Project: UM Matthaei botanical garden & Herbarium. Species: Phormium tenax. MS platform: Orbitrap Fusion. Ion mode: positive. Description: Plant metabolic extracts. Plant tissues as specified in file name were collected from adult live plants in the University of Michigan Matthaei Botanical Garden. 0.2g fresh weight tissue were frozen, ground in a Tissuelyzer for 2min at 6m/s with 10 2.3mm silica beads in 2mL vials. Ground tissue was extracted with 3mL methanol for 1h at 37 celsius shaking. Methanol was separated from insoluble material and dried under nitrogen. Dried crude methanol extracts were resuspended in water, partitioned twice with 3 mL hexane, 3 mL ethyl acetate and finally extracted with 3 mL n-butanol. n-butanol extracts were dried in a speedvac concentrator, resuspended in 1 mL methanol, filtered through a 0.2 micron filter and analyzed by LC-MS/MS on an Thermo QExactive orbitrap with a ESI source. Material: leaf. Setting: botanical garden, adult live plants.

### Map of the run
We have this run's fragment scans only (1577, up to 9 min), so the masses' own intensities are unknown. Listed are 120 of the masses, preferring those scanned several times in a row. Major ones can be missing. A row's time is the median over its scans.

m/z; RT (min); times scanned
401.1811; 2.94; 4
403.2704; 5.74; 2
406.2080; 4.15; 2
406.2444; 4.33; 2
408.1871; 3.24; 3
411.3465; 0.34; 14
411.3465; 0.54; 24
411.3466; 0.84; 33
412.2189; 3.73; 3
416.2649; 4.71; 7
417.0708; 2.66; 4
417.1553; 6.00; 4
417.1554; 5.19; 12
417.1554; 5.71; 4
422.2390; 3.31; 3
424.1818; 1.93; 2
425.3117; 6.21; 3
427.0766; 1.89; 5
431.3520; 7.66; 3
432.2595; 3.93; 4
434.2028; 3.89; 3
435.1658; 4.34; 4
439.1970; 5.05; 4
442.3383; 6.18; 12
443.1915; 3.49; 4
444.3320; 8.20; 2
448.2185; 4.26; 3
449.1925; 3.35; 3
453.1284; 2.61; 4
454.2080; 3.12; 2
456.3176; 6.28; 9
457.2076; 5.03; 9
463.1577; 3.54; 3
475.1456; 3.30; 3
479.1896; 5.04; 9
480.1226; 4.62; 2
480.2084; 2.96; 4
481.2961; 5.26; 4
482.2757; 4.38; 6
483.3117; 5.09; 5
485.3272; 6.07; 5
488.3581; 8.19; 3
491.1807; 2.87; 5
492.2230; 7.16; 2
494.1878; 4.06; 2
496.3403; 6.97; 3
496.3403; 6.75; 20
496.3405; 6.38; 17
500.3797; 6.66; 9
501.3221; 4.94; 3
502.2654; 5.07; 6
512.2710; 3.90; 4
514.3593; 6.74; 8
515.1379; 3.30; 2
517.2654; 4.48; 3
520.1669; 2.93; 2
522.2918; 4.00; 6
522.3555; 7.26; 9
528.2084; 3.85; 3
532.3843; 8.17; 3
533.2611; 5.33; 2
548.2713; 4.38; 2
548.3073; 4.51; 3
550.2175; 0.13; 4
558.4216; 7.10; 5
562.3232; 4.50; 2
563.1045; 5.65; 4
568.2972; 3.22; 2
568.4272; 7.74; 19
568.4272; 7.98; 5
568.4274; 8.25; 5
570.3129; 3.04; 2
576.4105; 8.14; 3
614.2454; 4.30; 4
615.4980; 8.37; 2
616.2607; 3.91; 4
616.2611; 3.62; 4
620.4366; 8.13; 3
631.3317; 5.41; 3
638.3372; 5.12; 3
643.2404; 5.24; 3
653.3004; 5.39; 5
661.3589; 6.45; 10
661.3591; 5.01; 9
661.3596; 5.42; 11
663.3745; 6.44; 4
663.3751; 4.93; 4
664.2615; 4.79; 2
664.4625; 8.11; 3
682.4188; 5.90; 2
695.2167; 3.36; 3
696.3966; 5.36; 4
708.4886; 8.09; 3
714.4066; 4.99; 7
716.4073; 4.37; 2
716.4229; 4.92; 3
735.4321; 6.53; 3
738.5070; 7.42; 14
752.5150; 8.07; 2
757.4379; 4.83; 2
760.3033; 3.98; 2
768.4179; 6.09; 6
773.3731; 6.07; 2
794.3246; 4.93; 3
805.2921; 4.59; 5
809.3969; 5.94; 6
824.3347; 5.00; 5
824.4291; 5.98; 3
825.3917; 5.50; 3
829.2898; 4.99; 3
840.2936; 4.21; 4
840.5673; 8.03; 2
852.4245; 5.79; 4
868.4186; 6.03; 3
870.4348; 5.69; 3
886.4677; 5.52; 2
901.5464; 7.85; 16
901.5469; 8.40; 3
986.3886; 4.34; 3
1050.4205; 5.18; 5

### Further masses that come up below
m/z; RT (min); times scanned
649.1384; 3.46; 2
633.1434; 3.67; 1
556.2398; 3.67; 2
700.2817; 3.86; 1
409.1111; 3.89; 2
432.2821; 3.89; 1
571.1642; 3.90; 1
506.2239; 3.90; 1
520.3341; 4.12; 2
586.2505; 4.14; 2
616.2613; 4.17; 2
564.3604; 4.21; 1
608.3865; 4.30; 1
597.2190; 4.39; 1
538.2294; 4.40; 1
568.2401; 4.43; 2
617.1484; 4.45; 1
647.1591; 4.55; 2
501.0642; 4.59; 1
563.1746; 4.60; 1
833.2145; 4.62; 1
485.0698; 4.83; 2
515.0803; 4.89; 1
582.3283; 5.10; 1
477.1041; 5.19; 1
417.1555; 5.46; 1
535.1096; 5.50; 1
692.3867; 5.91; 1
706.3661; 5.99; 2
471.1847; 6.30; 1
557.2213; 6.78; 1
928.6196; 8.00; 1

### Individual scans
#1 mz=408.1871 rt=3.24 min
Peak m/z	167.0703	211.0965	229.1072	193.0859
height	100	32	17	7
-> Tentatively COc1cc(CC(O)CO)cc(OC)c1OC1OC(CO)C(O)C(O)C1O or a related isomer (C17H26O10, [M+NH4]+). Confidence 0.52.
Peak assignments: m/z 167.0703 C9H11O3+ | m/z 193.0859 C11H13O3+ | m/z 211.0965 C11H15O4+ | m/z 229.1072 C11H17O5+
Candidates for C17H26O10 [M+NH4]+, with the chance of each: 0.45 COc1cc(CC(O)CO)cc(OC)c1OC1OC(CO)C(O)C(O)C1O | 0.10 Todatriol glucoside, COc1cc(CC(O)COC2OC(CO)C(O)C(O)C2O)cc(O)c1OC | 0.06 COc1cc(CC(O)COC2OC(CO)C(O)C(O)C2O)cc(OC)c1O | 0.39 not listed

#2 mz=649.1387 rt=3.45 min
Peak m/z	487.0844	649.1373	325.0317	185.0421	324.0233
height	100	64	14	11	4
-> Tentatively q-Gal-glu, O=c1c(OC2OC(CO)C(O)C(O)C2O)c(-c2ccc(O)c(O)c2)oc2cc(OC3OC(CO)C(O)C(O)C3O)cc(O)c12 or a related isomer (C27H30O17, [M+Na]+). Confidence 0.52. Class: Flavonoids.
Peak assignments: m/z 185.0421 C6H10NaO5+ | m/z 325.0317 C15H10NaO7+ | m/z 487.0844 C21H20NaO12+ | m/z 649.1373 precursor

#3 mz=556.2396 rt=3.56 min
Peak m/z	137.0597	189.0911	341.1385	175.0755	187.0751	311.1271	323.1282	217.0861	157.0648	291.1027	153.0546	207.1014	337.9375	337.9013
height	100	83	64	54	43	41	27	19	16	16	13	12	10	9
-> [M+NH4]+ of C26H34O12; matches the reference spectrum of COc1cc(C(O)C2COC(c3ccc(OC4OC(CO)C(O)C(O)C4O)c(OC)c3)C2CO)ccc1O. A positional isomer or stereoisomer could give the same spectrum. (Lignans, neolignans and related compounds > Lignan glycosides).
Peak assignments: m/z 137.0597 C8H9O2+ | m/z 153.0546 C8H9O3+ | m/z 157.0648 C11H9O+ | m/z 175.0755 C11H11O2+ | m/z 187.0751 C12H11O2+ | m/z 189.0911 C12H13O2+ | m/z 207.1014 C12H15O3+ | m/z 217.0861 C13H13O3+ | m/z 291.1027 C19H15O3+

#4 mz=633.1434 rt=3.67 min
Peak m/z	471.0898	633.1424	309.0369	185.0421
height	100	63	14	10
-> [M+Na]+ of C27H30O16; probably kaempferol 3,7-di-O-glucoside, O=c1c(OC2OC(CO)C(O)C(O)C2O)c(-c2ccc(O)cc2)oc2cc(OC3OC(CO)C(O)C(O)C3O)cc(O)c12 or a near isomer. Confidence 0.76. Class: Flavonoids.
Peak assignments: m/z 185.0421 C6H10NaO5+ | m/z 309.0369 C15H10NaO6+ | m/z 471.0898 C21H20NaO11+ | m/z 633.1424 precursor
Candidates for C27H30O16 [M+Na]+, with the chance of each: 0.16 kaempferol 3,7-di-O-glucoside, O=c1c(OC2OC(CO)C(O)C(O)C2O)c(-c2ccc(O)cc2)oc2cc(OC3OC(CO)C(O)C(O)C3O)cc(O)c12 | 0.10 Cyanidin-3,5-di-O-glucoside, [O-]c1cc(-c2[o+]c3cc(O)cc(OC4OC(CO)C(O)C(O)C4O)c3cc2OC2OC(CO)C(O)C(O)C2O)ccc1O | 0.74 not listed

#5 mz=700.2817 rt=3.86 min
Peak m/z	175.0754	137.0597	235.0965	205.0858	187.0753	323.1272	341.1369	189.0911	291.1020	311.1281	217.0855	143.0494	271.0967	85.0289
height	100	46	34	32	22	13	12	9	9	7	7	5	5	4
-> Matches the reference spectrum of Pinoresinol diglucoside. Formula C32H42O16, ion [M+NH4]+, structure COc1cc(C2OCC3C(c4ccc(OC5OC(CO)C(O)C(O)C5O)c(OC)c4)OCC23)ccc1OC1OC(CO)C(O)C(O)C1O. Isomers are not excluded. Belongs to Lignans, neolignans and related compounds / Lignan glycosides.
Peak assignments: m/z 85.0289 C4H5O2+ | m/z 137.0597 C8H9O2+ | m/z 143.0494 C10H7O+ | m/z 175.0754 C11H11O2+ | m/z 187.0753 C12H11O2+ | m/z 189.0911 C12H13O2+ | m/z 205.0858 C12H13O3+ | m/z 217.0855 C13H13O3+ | m/z 235.0965 C13H15O4+ | m/z 271.0967 C16H15O4+ | m/z 291.1020 C19H15O3+ | m/z 311.1281 C19H19O4+ | m/z 323.1272 C20H19O4+

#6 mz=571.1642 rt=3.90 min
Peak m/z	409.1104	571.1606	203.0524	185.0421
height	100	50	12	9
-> [M+Na]+ of C23H32O15; probably Sibiricose A6, COc1cc(C=CC(=O)OC2C(O)C(CO)OC2(CO)OC2OC(CO)C(O)C(O)C2O)cc(OC)c1O or a near isomer. Confidence 0.79.
Peak assignments: m/z 185.0421 C6H10NaO5+ | m/z 203.0524 C6H12NaO6+ | m/z 409.1104 C17H22NaO10+ | m/z 571.1606 precursor

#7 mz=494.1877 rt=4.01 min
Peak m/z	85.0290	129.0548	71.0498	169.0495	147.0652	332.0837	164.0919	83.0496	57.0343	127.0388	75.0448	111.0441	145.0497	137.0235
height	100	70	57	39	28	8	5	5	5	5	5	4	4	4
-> Tentatively COc1cc(C(=O)O)ccc1OC1OC(CO)C(O)C(O)C1OC1OC(C)C(O)C(O)C1O or a related isomer (C20H28O13, [M+NH4]+). Confidence 0.52. Class: Tannins.
Peak assignments: m/z 57.0343 C3H5O+ | m/z 71.0498 C4H7O+ | m/z 75.0448 C3H7O2+ | m/z 83.0496 C5H7O+ | m/z 85.0290 C4H5O2+ | m/z 111.0441 C6H7O2+ | m/z 127.0388 C6H7O3+ | m/z 129.0548 C6H9O3+ | m/z 145.0497 C6H9O4+ | m/z 147.0652 C6H11O4+ | m/z 164.0919 C6H14NO4+ | m/z 169.0495 C8H9O4+ | m/z 332.0837 C9H18NO12+

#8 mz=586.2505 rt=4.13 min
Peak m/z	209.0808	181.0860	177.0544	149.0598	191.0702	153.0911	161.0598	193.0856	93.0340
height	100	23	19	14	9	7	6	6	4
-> Tentatively Citrusin B, COc1cc(C(O)C(CO)Oc2c(OC)cc(C=CCO)cc2OC)ccc1OC1OC(CO)C(O)C(O)C1O or a related isomer (C27H36O13, [M+NH4]+). Confidence 0.52.
Peak assignments: m/z 93.0340 C6H5O+ | m/z 149.0598 C9H9O2+ | m/z 153.0911 C9H13O2+ | m/z 161.0598 C10H9O2+ | m/z 177.0544 C10H9O3+ | m/z 181.0860 C10H13O3+ | m/z 191.0702 C11H11O3+ | m/z 193.0856 C11H13O3+ | m/z 209.0808 C11H13O4+
Candidates for C27H36O13 [M+NH4]+, with the chance of each: 0.30 Citrusin B, COc1cc(C(O)C(CO)Oc2c(OC)cc(C=CCO)cc2OC)ccc1OC1OC(CO)C(O)C(O)C1O | 0.11 Guaiacylglycerol beta-sinapyl ether 7-O-glucoside, COc1cc(C(OC2OC(CO)C(O)C(O)C2O)C(CO)Oc2c(OC)cc(C=CCO)cc2OC)ccc1O | 0.03 COc1cc(C(O)C(CO)Oc2c(OC)cc(C=CCOC3OC(CO)C(O)C(O)C3O)cc2OC)ccc1O | 0.56 not listed

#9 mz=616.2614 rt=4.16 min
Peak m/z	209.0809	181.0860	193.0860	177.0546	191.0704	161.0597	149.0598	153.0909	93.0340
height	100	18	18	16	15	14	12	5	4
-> Tentatively COc1cc(C=CCO)cc(OC)c1OC(CO)C(O)c1cc(OC)c(OC2OC(CO)C(O)C(O)C2O)c(OC)c1 or a related isomer (C28H38O14, [M+NH4]+). Confidence 0.52. Class: Lignan glycosides.
Peak assignments: m/z 93.0340 C6H5O+ | m/z 149.0598 C9H9O2+ | m/z 153.0909 C9H13O2+ | m/z 161.0597 C10H9O2+ | m/z 177.0546 C10H9O3+ | m/z 181.0860 C10H13O3+ | m/z 191.0704 C11H11O3+ | m/z 193.0860 C11H13O3+ | m/z 209.0809 C11H13O4+
Candidates for C28H38O14 [M+NH4]+, with the chance of each: 0.11 COc1cc(C=CCO)cc(OC)c1OC(CO)C(O)c1cc(OC)c(OC2OC(CO)C(O)C(O)C2O)c(OC)c1 | 0.09 COc1cc(C(O)C(COC2OC(CO)C(O)C(O)C2O)Oc2c(OC)cc(C=CCO)cc2OC)cc(OC)c1O | 0.04 COc1cc(C(O)C(CO)Oc2c(OC)cc(C=CCOC3OC(CO)C(O)C(O)C3O)cc2OC)cc(OC)c1O | 0.03 COc1cc(C(O)C(COC2C(O)OC(CO)C(O)C2O)Oc2c(OC)cc(C=CCO)cc2OC)cc(OC)c1O | 0.73 not listed

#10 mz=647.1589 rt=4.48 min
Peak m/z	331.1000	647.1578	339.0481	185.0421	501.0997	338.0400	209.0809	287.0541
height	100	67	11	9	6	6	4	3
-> [M+Na]+ of C28H32O16; probably isorhamnetin-3-O-rutinoside, COc1cc(-c2oc3cc(O)cc(O)c3c(=O)c2OC2OC(COC3OC(C)C(O)C(O)C3O)C(O)C(O)C2O)ccc1O or a near isomer. Confidence 0.87. Class: Flavonoids.
Peak assignments: m/z 185.0421 C6H10NaO5+ | m/z 331.1000 C12H20NaO9+ | m/z 339.0481 C16H12NaO7+ | m/z 501.0997 C22H22NaO12+ | m/z 647.1578 precursor

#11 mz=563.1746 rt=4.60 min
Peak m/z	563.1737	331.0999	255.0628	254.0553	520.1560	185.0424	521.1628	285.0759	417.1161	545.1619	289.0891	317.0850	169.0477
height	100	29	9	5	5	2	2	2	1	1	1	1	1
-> Tentatively CC(=O)c1c(C)cc2c(O)ccc(OC3OC(COC4OC(C)C(O)C(O)C4O)C(O)C(O)C3O)c2c1O or a related isomer (C25H32O13, [M+Na]+). Confidence 0.52. Class: Organooxygen compounds.
Peak assignments: m/z 185.0424 C6H10NaO5+ | m/z 254.0553 C13H11NaO4+• | m/z 255.0628 C13H12NaO4+ | m/z 285.0759 C16H13O5+ | m/z 331.0999 C12H20NaO9+ | m/z 417.1161 C19H22NaO9+ | m/z 521.1628 C23H30NaO12+ loss of C2H2O | m/z 563.1737 precursor
Candidates for C25H32O13 [M+Na]+, with the chance of each: 0.19 CC(=O)c1c(C)cc2c(O)ccc(OC3OC(COC4OC(C)C(O)C(O)C4O)C(O)C(O)C3O)c2c1O | 0.81 not listed

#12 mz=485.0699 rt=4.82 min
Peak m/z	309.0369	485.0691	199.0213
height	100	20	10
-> Tentatively Kaempferol 3-glucuronide, O=C(O)C1OC(Oc2c(-c3ccc(O)cc3)oc3cc(O)cc(O)c3c2=O)C(O)C(O)C1O or a related isomer (C21H18O12, [M+Na]+). Confidence 0.62. Class: Flavonoids.
Peak assignments: m/z 199.0213 C6H8NaO6+ | m/z 309.0369 C15H10NaO6+ | m/z 485.0691 precursor

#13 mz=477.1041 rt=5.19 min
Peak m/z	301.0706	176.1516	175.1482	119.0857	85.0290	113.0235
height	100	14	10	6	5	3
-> Tentatively Rhamnocitrin 3-glucuronide, COc1cc(O)c2c(=O)c(OC3OC(C(=O)O)C(O)C(O)C3O)c(-c3ccc(O)cc3)oc2c1 or a related isomer (C22H20O12, [M+H]+). Confidence 0.51. Class: Flavonoids.
Peak assignments: m/z 85.0290 C4H5O2+ | m/z 119.0857 C9H11+ | m/z 301.0706 C16H13O6+
Candidates for C22H20O12 [M+H]+, with the chance of each: 0.06 Rhamnocitrin 3-glucuronide, COc1cc(O)c2c(=O)c(OC3OC(C(=O)O)C(O)C(O)C3O)c(-c3ccc(O)cc3)oc2c1 | 0.04 Cc1c(O)cc(O)c2c(=O)c(OC3OC(C(=O)O)C(O)C(O)C3O)c(-c3ccc(O)cc3)oc12 (in silico) | 0.90 not listed

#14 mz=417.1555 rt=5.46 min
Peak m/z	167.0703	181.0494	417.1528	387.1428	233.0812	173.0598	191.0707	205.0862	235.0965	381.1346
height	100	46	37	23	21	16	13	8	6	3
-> [M+H-H2O]+ of C22H26O9; best candidate, uncertain: Ciwujiatone, COc1cc(C(=O)C2COC(c3cc(OC)c(O)c(OC)c3)C2CO)cc(OC)c1O. Confidence 0.59. Class: Furanoid lignans.
Peak assignments: m/z 167.0703 C9H11O3+ | m/z 173.0598 C11H9O2+ | m/z 181.0494 C9H9O4+ | m/z 191.0707 C11H11O3+ | m/z 205.0862 C12H13O3+ | m/z 233.0812 C13H13O4+ | m/z 235.0965 C13H15O4+ | m/z 387.1428 C21H23O7+ loss of CH2O | m/z 417.1528 precursor
Candidates for C22H26O9 [M+H-H2O]+, with the chance of each: 0.59 Ciwujiatone, COc1cc(C(=O)C2COC(c3cc(OC)c(O)c(OC)c3)C2CO)cc(OC)c1O | 0.03 COc1cc(C2OCC3C2COC3(O)c2cc(OC)c(O)c(OC)c2)cc(OC)c1O (in silico) | 0.38 not listed

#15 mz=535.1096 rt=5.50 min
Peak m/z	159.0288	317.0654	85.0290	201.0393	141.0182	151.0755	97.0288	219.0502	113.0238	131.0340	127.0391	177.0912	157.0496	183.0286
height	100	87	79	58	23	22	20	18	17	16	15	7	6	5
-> Tentatively COc1cc(-c2oc3cc(O)cc(O)c3c(=O)c2OC2OC(C(=O)O)C(O)C(O)C2OC(C)=O)ccc1O or a related isomer (C24H22O14, [M+H]+). Confidence 0.52. Class: Flavonoids.
Peak assignments: m/z 85.0290 C4H5O2+ | m/z 97.0288 C5H5O2+ | m/z 113.0238 C5H5O3+ | m/z 127.0391 C6H7O3+ | m/z 131.0340 C5H7O4+ | m/z 141.0182 C6H5O4+ | m/z 151.0755 C9H11O2+ | m/z 157.0496 C7H9O4+ | m/z 159.0288 C6H7O5+ | m/z 177.0912 C11H13O2+ | m/z 183.0286 C8H7O5+ | m/z 201.0393 C8H9O6+ | m/z 219.0502 C8H11O7+ | m/z 317.0654 C16H13O7+
Candidates for C24H22O14 [M+H]+, with the chance of each: 0.37 COc1cc(-c2oc3cc(O)cc(O)c3c(=O)c2OC2OC(C(=O)O)C(O)C(O)C2OC(C)=O)ccc1O | 0.63 not listed

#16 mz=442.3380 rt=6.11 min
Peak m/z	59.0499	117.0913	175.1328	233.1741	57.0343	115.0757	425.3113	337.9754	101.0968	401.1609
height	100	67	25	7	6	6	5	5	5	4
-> [M+NH4]+ of C21H44O8, probably PPG (7), CC(O)COC(C)COC(C)COC(C)COC(C)COC(C)COC(C)CO. Confidence 0.86. Class: Organooxygen compounds.
Peak assignments: m/z 57.0343 C3H5O+ | m/z 59.0499 C3H7O+ | m/z 101.0968 C6H13O+ | m/z 115.0757 C6H11O2+ | m/z 117.0913 C6H13O2+ | m/z 175.1328 C9H19O3+ | m/z 233.1741 C12H25O4+ | m/z 425.3113 C21H45O8+ loss of NH3
Candidates for C21H44O8 [M+NH4]+, with the chance of each: 0.86 PPG (7), CC(O)COC(C)COC(C)COC(C)COC(C)COC(C)COC(C)CO | 0.03 CC(O)COCC(C)OCC(C)OCC(C)OCC(C)OCC(C)OCC(C)O | 0.11 not listed

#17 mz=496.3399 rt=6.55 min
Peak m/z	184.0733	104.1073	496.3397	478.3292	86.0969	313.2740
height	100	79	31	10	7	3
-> Fragments are those of a lysophosphatidylcholine. Mass fits LPC 16:0, C24H50NO7P, as [M+H]+.
Peak assignments: m/z 86.0969 C5H12N+ | m/z 104.1073 C5H14NO+ | m/z 184.0733 C5H15NO4P+ | m/z 478.3292 C24H49NO6P+ loss of H2O | m/z 496.3397 precursor

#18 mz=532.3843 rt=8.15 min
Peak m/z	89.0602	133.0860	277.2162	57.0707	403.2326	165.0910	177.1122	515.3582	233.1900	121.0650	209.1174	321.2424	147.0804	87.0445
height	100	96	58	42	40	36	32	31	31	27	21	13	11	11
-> [M+NH4]+ of C28H50O8, probably CC(C)(C)CC(C)(C)c1ccc(OCCOCCOCCOCCOCCOCCOCCO)cc1. Confidence 0.79. Class: Benzene and substituted derivatives.
Peak assignments: m/z 57.0707 C4H9+ (piece *C(C)(C)C) | m/z 87.0445 C4H7O2+ | m/z 121.0650 C8H9O+ | m/z 147.0804 C10H11O+ | m/z 165.0910 C10H13O2+ | m/z 209.1174 C12H17O3+ | m/z 233.1900 C16H25O+ (piece *CCOc1ccc(C(C)(C)CC(C)(C)C)cc1) | m/z 277.2162 C18H29O2+ (piece *CCOCCOc1ccc(C(C)(C)CC(C)(C)C)cc1) | m/z 403.2326 C20H35O8+ (piece *c1ccc(OCCOCCOCCOCCOCCOCCOCCO)cc1) | m/z 515.3582 C28H51O8+ loss of NH3
Candidates for C28H50O8 [M+NH4]+, with the chance of each: 0.79 CC(C)(C)CC(C)(C)c1ccc(OCCOCCOCCOCCOCCOCCOCCO)cc1 | 0.21 not listed

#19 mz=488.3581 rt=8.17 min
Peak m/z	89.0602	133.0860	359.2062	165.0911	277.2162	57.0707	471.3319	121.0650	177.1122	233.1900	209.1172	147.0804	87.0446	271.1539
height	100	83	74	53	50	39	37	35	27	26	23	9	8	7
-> [M+NH4]+ of C26H46O7, probably CC(C)(C)CC(C)(C)c1ccc(OCCOCCOCCOCCOCCOCCO)cc1. Confidence 0.78. Class: Benzene and substituted derivatives.
Peak assignments: m/z 57.0707 C4H9+ (piece *C(C)(C)C) | m/z 87.0446 C4H7O2+ | m/z 121.0650 C8H9O+ | m/z 147.0804 C10H11O+ | m/z 165.0911 C10H13O2+ | m/z 209.1172 C12H17O3+ | m/z 233.1900 C16H25O+ (piece *CCOc1ccc(C(C)(C)CC(C)(C)C)cc1) | m/z 271.1539 C14H23O5+ | m/z 359.2062 C18H31O7+ (piece *c1ccc(OCCOCCOCCOCCOCCOCCO)cc1) | m/z 471.3319 C26H47O7+ loss of NH3
Candidates for C26H46O7 [M+NH4]+, with the chance of each: 0.78 CC(C)(C)CC(C)(C)c1ccc(OCCOCCOCCOCCOCCOCCO)cc1 | 0.22 not listed

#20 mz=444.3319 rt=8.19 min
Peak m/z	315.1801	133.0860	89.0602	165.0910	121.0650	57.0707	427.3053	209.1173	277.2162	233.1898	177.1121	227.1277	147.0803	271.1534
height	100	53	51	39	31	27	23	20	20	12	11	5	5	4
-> [M+NH4]+ of C24H42O6, probably CC(C)(C)CC(C)(C)c1ccc(OCCOCCOCCOCCOCCO)cc1. Confidence 0.77. Class: Benzene and substituted derivatives.
Peak assignments: m/z 57.0707 C4H9+ (piece *C(C)(C)C) | m/z 121.0650 C8H9O+ | m/z 147.0803 C10H11O+ | m/z 165.0910 C10H13O2+ | m/z 209.1173 C12H17O3+ | m/z 227.1277 C12H19O4+ | m/z 233.1898 C16H25O+ (piece *CCOc1ccc(C(C)(C)CC(C)(C)C)cc1) | m/z 315.1801 C16H27O6+ (piece *c1ccc(OCCOCCOCCOCCOCCO)cc1) | m/z 427.3053 C24H43O6+ loss of NH3
Candidates for C24H42O6 [M+NH4]+, with the chance of each: 0.77 CC(C)(C)CC(C)(C)c1ccc(OCCOCCOCCOCCOCCO)cc1 | 0.23 not listed

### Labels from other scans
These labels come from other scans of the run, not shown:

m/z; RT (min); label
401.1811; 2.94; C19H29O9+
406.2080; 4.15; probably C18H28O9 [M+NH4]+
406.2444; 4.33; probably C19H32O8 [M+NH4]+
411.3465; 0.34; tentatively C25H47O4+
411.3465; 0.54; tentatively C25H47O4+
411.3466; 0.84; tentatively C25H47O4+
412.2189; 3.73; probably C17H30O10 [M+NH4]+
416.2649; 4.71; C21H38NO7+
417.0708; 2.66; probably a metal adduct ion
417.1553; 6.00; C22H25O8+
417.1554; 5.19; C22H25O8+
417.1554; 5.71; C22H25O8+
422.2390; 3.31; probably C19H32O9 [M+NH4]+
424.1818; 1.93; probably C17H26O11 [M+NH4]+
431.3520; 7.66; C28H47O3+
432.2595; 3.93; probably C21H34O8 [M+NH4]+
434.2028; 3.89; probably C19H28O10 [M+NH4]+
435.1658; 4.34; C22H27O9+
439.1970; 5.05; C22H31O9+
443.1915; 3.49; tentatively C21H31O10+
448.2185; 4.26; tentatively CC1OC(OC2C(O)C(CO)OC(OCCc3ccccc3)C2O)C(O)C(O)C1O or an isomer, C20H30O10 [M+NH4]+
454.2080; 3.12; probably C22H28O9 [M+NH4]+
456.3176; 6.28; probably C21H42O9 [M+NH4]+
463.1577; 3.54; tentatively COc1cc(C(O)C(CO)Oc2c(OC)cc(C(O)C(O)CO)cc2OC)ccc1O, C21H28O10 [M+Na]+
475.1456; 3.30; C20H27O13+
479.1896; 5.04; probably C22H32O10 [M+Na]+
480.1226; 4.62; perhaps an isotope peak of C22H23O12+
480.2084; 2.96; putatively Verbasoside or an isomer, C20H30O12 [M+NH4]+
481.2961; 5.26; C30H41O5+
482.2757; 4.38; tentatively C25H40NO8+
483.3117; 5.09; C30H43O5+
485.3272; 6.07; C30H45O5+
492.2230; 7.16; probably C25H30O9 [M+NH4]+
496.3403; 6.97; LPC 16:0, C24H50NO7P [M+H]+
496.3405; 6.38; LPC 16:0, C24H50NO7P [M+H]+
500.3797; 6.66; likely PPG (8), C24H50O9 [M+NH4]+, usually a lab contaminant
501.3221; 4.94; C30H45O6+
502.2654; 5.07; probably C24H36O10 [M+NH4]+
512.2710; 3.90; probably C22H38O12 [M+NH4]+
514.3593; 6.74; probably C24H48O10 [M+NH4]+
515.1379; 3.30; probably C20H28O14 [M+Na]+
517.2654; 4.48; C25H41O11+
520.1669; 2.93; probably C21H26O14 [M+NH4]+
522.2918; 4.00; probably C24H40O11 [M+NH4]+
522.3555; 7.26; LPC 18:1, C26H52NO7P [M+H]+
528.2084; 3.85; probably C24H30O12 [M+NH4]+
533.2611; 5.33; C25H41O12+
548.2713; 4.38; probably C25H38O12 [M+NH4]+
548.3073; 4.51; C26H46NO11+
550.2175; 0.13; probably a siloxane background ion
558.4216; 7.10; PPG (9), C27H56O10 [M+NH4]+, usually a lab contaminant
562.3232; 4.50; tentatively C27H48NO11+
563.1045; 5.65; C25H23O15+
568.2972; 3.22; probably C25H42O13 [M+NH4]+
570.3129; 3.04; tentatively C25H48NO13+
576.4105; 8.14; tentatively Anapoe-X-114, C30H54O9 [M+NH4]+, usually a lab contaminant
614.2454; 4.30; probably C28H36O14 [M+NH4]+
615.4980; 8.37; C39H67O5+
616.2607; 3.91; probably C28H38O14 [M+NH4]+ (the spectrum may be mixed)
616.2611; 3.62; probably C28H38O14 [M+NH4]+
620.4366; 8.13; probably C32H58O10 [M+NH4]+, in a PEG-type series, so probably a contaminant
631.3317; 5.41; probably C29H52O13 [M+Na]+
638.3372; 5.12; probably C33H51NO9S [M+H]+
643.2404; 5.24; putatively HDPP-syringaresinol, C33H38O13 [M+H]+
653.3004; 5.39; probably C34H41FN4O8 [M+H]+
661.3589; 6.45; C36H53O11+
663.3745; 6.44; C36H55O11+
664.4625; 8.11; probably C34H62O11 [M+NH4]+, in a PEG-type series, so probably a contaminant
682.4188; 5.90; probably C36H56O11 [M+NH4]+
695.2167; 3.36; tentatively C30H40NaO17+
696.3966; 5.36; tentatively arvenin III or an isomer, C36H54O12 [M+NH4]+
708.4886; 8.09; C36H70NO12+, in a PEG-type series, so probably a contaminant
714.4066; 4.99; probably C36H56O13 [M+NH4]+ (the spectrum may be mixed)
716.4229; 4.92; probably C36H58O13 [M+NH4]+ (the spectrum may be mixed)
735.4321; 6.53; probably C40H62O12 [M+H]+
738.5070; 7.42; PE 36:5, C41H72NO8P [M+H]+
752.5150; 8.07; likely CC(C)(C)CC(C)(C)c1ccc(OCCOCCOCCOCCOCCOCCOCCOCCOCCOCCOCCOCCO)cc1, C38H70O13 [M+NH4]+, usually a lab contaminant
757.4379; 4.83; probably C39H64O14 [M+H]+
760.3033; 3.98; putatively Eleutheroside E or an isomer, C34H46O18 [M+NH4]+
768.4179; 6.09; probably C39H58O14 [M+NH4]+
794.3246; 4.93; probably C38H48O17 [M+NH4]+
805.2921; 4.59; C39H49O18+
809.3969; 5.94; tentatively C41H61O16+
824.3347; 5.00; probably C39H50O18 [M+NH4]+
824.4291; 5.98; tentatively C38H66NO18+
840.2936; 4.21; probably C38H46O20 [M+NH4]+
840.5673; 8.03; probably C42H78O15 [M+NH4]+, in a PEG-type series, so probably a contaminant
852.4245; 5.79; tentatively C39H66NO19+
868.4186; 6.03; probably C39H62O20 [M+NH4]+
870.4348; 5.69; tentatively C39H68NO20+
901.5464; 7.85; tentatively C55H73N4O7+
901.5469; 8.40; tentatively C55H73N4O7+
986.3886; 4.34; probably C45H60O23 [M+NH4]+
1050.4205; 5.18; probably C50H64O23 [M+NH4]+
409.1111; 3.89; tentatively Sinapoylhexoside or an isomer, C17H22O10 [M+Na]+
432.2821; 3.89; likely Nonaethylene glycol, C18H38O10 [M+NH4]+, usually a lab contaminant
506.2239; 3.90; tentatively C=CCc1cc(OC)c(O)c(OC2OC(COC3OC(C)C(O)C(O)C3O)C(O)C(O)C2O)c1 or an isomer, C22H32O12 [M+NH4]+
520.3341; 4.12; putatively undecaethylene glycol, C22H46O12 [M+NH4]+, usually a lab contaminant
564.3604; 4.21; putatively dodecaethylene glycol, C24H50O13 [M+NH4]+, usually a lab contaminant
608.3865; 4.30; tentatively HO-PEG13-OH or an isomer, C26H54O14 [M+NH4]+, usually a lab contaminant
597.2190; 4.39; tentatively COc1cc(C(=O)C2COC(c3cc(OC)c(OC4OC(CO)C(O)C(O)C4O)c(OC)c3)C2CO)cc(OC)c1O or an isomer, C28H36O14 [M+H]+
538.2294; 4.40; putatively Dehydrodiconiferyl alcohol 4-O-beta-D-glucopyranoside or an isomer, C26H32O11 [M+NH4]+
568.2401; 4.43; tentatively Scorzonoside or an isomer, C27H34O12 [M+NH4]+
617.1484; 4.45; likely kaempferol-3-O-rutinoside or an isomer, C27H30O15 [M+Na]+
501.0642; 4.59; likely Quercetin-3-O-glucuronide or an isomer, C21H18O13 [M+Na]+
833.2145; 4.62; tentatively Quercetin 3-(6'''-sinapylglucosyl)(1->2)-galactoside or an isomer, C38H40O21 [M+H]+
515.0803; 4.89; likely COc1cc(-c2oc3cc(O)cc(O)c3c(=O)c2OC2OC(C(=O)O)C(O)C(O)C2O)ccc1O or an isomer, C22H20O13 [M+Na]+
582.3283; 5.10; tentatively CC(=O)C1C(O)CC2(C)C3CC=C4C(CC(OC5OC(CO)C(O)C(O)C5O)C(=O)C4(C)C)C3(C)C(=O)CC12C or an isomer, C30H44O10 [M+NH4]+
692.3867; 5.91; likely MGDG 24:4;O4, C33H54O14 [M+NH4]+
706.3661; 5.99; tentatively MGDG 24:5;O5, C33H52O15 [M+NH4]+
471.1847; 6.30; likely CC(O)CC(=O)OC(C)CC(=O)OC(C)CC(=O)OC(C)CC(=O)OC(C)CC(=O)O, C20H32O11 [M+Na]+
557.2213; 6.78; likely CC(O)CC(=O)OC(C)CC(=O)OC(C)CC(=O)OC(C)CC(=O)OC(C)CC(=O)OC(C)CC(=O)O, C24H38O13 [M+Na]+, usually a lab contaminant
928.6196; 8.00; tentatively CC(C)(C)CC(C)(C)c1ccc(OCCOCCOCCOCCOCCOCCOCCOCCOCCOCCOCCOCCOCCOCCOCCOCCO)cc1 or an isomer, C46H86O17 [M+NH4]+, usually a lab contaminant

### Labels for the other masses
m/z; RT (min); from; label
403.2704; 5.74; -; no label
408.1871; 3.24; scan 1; tentatively COc1cc(CC(O)CO)cc(OC)c1OC1OC(CO)C(O)C(O)C1O or an isomer, C17H26O10 [M+NH4]+
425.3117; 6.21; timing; probably [M+H]+ of the molecule that gives 442.3383 (likely PPG (7)), usually a lab contaminant
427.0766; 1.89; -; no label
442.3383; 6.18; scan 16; likely PPG (7), C21H44O8 [M+NH4]+, usually a lab contaminant
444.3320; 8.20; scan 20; likely CC(C)(C)CC(C)(C)c1ccc(OCCOCCOCCOCCOCCO)cc1, C24H42O6 [M+NH4]+, usually a lab contaminant
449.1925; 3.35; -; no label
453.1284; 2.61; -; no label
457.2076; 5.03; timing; probably [M+H]+ of the molecule that gives 479.1896 (C22H32O10)
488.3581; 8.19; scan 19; likely CC(C)(C)CC(C)(C)c1ccc(OCCOCCOCCOCCOCCOCCO)cc1, C26H46O7 [M+NH4]+, usually a lab contaminant
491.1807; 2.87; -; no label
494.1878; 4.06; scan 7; tentatively COc1cc(C(=O)O)ccc1OC1OC(CO)C(O)C(O)C1OC1OC(C)C(O)C(O)C1O or an isomer, C20H28O13 [M+NH4]+
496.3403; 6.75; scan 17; LPC 16:0, C24H50NO7P [M+H]+
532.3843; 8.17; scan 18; likely CC(C)(C)CC(C)(C)c1ccc(OCCOCCOCCOCCOCCOCCOCCO)cc1, C28H50O8 [M+NH4]+, usually a lab contaminant
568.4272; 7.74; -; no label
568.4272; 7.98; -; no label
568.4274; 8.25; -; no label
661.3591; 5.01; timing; probably [M+H-2H2O]+ of the molecule that gives 714.4066 (C36H56O13)
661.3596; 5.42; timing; probably [M+H-H2O]+ of the molecule that gives 696.3966 (tentatively arvenin III or an isomer)
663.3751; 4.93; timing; probably [M+H-2H2O]+ of the molecule that gives 716.4229 (C36H58O13)
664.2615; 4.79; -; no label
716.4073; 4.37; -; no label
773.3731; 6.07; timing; probably [M+Na]+ of the molecule that gives 768.4179 (C39H58O14)
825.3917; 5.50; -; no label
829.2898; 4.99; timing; probably [M+Na]+ of the molecule that gives 824.3347 (C39H50O18)
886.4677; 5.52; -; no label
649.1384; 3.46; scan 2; tentatively q-Gal-glu or an isomer, C27H30O17 [M+Na]+
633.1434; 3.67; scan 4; likely kaempferol 3,7-di-O-glucoside or an isomer, C27H30O16 [M+Na]+
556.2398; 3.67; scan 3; putatively COc1cc(C(O)C2COC(c3ccc(OC4OC(CO)C(O)C(O)C4O)c(OC)c3)C2CO)ccc1O or an isomer, C26H34O12 [M+NH4]+
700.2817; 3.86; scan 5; putatively Pinoresinol diglucoside or an isomer, C32H42O16 [M+NH4]+
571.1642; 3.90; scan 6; likely Sibiricose A6 or an isomer, C23H32O15 [M+Na]+
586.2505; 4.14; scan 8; tentatively Citrusin B or an isomer, C27H36O13 [M+NH4]+
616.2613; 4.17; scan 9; tentatively COc1cc(C=CCO)cc(OC)c1OC(CO)C(O)c1cc(OC)c(OC2OC(CO)C(O)C(O)C2O)c(OC)c1 or an isomer, C28H38O14 [M+NH4]+
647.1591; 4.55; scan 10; likely isorhamnetin-3-O-rutinoside or an isomer, C28H32O16 [M+Na]+
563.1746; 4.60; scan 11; tentatively CC(=O)c1c(C)cc2c(O)ccc(OC3OC(COC4OC(C)C(O)C(O)C4O)C(O)C(O)C3O)c2c1O or an isomer, C25H32O13 [M+Na]+
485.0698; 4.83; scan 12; tentatively Kaempferol 3-glucuronide or an isomer, C21H18O12 [M+Na]+
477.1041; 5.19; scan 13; tentatively Rhamnocitrin 3-glucuronide or an isomer, C22H20O12 [M+H]+
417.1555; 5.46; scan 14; tentatively Ciwujiatone, C22H26O9 [M+H-H2O]+
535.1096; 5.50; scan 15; tentatively COc1cc(-c2oc3cc(O)cc(O)c3c(=O)c2OC2OC(C(=O)O)C(O)C(O)C2OC(C)=O)ccc1O or an isomer, C24H22O14 [M+H]+

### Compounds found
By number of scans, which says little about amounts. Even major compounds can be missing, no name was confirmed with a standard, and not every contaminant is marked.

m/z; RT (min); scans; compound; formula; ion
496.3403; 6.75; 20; LPC 16:0; C24H50NO7P; [M+H]+
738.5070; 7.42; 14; PE 36:5; C41H72NO8P; [M+H]+
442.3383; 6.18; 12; likely PPG (7), usually a lab contaminant; C21H44O8; [M+NH4]+
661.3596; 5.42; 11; tentatively arvenin III or an isomer; C36H54O12; probably [M+H-H2O]+
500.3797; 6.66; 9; likely PPG (8), usually a lab contaminant; C24H50O9; [M+NH4]+
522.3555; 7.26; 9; LPC 18:1; C26H52NO7P; [M+H]+
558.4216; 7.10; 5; PPG (9), usually a lab contaminant; C27H56O10; [M+NH4]+
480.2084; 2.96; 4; putatively Verbasoside or an isomer; C20H30O12; [M+NH4]+
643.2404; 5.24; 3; putatively HDPP-syringaresinol; C33H38O13; [M+H]+
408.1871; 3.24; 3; tentatively COc1cc(CC(O)CO)cc(OC)c1OC1OC(CO)C(O)C(O)C1O or an isomer; C17H26O10; [M+NH4]+
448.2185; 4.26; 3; tentatively CC1OC(OC2C(O)C(CO)OC(OCCc3ccccc3)C2O)C(O)C(O)C1O or an isomer; C20H30O10; [M+NH4]+
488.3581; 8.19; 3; likely CC(C)(C)CC(C)(C)c1ccc(OCCOCCOCCOCCOCCOCCO)cc1, usually a lab contaminant; C26H46O7; [M+NH4]+
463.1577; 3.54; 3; tentatively COc1cc(C(O)C(CO)Oc2c(OC)cc(C(O)C(O)CO)cc2OC)ccc1O; C21H28O10; [M+Na]+
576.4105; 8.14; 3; tentatively Anapoe-X-114, usually a lab contaminant; C30H54O9; [M+NH4]+
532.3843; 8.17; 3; likely CC(C)(C)CC(C)(C)c1ccc(OCCOCCOCCOCCOCCOCCOCCO)cc1, usually a lab contaminant; C28H50O8; [M+NH4]+
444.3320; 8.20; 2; likely CC(C)(C)CC(C)(C)c1ccc(OCCOCCOCCOCCOCCO)cc1, usually a lab contaminant; C24H42O6; [M+NH4]+
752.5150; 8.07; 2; likely CC(C)(C)CC(C)(C)c1ccc(OCCOCCOCCOCCOCCOCCOCCOCCOCCOCCOCCOCCO)cc1, usually a lab contaminant; C38H70O13; [M+NH4]+
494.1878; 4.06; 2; tentatively COc1cc(C(=O)O)ccc1OC1OC(CO)C(O)C(O)C1OC1OC(C)C(O)C(O)C1O or an isomer; C20H28O13; [M+NH4]+
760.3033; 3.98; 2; putatively Eleutheroside E or an isomer; C34H46O18; [M+NH4]+
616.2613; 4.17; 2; tentatively COc1cc(C=CCO)cc(OC)c1OC(CO)C(O)c1cc(OC)c(OC2OC(CO)C(O)C(O)C2O)c(OC)c1 or an isomer; C28H38O14; [M+NH4]+
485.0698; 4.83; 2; tentatively Kaempferol 3-glucuronide or an isomer; C21H18O12; [M+Na]+
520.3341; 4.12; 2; putatively undecaethylene glycol, usually a lab contaminant; C22H46O12; [M+NH4]+
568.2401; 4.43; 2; tentatively Scorzonoside or an isomer; C27H34O12; [M+NH4]+
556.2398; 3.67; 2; putatively COc1cc(C(O)C2COC(c3ccc(OC4OC(CO)C(O)C(O)C4O)c(OC)c3)C2CO)ccc1O or an isomer; C26H34O12; [M+NH4]+
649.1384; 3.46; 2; tentatively q-Gal-glu or an isomer; C27H30O17; [M+Na]+
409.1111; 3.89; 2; tentatively Sinapoylhexoside or an isomer; C17H22O10; [M+Na]+
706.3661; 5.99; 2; tentatively MGDG 24:5;O5; C33H52O15; [M+NH4]+
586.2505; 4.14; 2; tentatively Citrusin B or an isomer; C27H36O13; [M+NH4]+
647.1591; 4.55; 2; likely isorhamnetin-3-O-rutinoside or an isomer; C28H32O16; [M+Na]+
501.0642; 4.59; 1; likely Quercetin-3-O-glucuronide or an isomer; C21H18O13; [M+Na]+
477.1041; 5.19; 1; tentatively Rhamnocitrin 3-glucuronide or an isomer; C22H20O12; [M+H]+
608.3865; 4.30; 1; tentatively HO-PEG13-OH or an isomer, usually a lab contaminant; C26H54O14; [M+NH4]+
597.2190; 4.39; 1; tentatively COc1cc(C(=O)C2COC(c3cc(OC)c(OC4OC(CO)C(O)C(O)C4O)c(OC)c3)C2CO)cc(OC)c1O or an isomer; C28H36O14; [M+H]+
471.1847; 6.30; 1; likely CC(O)CC(=O)OC(C)CC(=O)OC(C)CC(=O)OC(C)CC(=O)OC(C)CC(=O)O; C20H32O11; [M+Na]+
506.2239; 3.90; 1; tentatively C=CCc1cc(OC)c(O)c(OC2OC(COC3OC(C)C(O)C(O)C3O)C(O)C(O)C2O)c1 or an isomer; C22H32O12; [M+NH4]+
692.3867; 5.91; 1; likely MGDG 24:4;O4; C33H54O14; [M+NH4]+
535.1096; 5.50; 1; tentatively COc1cc(-c2oc3cc(O)cc(O)c3c(=O)c2OC2OC(C(=O)O)C(O)C(O)C2OC(C)=O)ccc1O or an isomer; C24H22O14; [M+H]+
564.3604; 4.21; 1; putatively dodecaethylene glycol, usually a lab contaminant; C24H50O13; [M+NH4]+
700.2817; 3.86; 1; putatively Pinoresinol diglucoside or an isomer; C32H42O16; [M+NH4]+
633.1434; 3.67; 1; likely kaempferol 3,7-di-O-glucoside or an isomer; C27H30O16; [M+Na]+
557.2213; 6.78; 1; likely CC(O)CC(=O)OC(C)CC(=O)OC(C)CC(=O)OC(C)CC(=O)OC(C)CC(=O)OC(C)CC(=O)O, usually a lab contaminant; C24H38O13; [M+Na]+
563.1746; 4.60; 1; tentatively CC(=O)c1c(C)cc2c(O)ccc(OC3OC(COC4OC(C)C(O)C(O)C4O)C(O)C(O)C3O)c2c1O or an isomer; C25H32O13; [M+Na]+
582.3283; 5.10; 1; tentatively CC(=O)C1C(O)CC2(C)C3CC=C4C(CC(OC5OC(CO)C(O)C(O)C5O)C(=O)C4(C)C)C3(C)C(=O)CC12C or an isomer; C30H44O10; [M+NH4]+
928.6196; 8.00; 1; tentatively CC(C)(C)CC(C)(C)c1ccc(OCCOCCOCCOCCOCCOCCOCCOCCOCCOCCOCCOCCOCCOCCOCCOCCO)cc1 or an isomer, usually a lab contaminant; C46H86O17; [M+NH4]+
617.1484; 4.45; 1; likely kaempferol-3-O-rutinoside or an isomer; C27H30O15; [M+Na]+
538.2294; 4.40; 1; putatively Dehydrodiconiferyl alcohol 4-O-beta-D-glucopyranoside or an isomer; C26H32O11; [M+NH4]+
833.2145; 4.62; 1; tentatively Quercetin 3-(6'''-sinapylglucosyl)(1->2)-galactoside or an isomer; C38H40O21; [M+H]+
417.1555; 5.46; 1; tentatively Ciwujiatone; C22H26O9; [M+H-H2O]+
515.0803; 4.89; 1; likely COc1cc(-c2oc3cc(O)cc(O)c3c(=O)c2OC2OC(C(=O)O)C(O)C(O)C2O)ccc1O or an isomer; C22H20O13; [M+Na]+
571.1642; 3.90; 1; likely Sibiricose A6 or an isomer; C23H32O15; [M+Na]+
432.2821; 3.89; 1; likely Nonaethylene glycol, usually a lab contaminant; C18H38O10; [M+NH4]+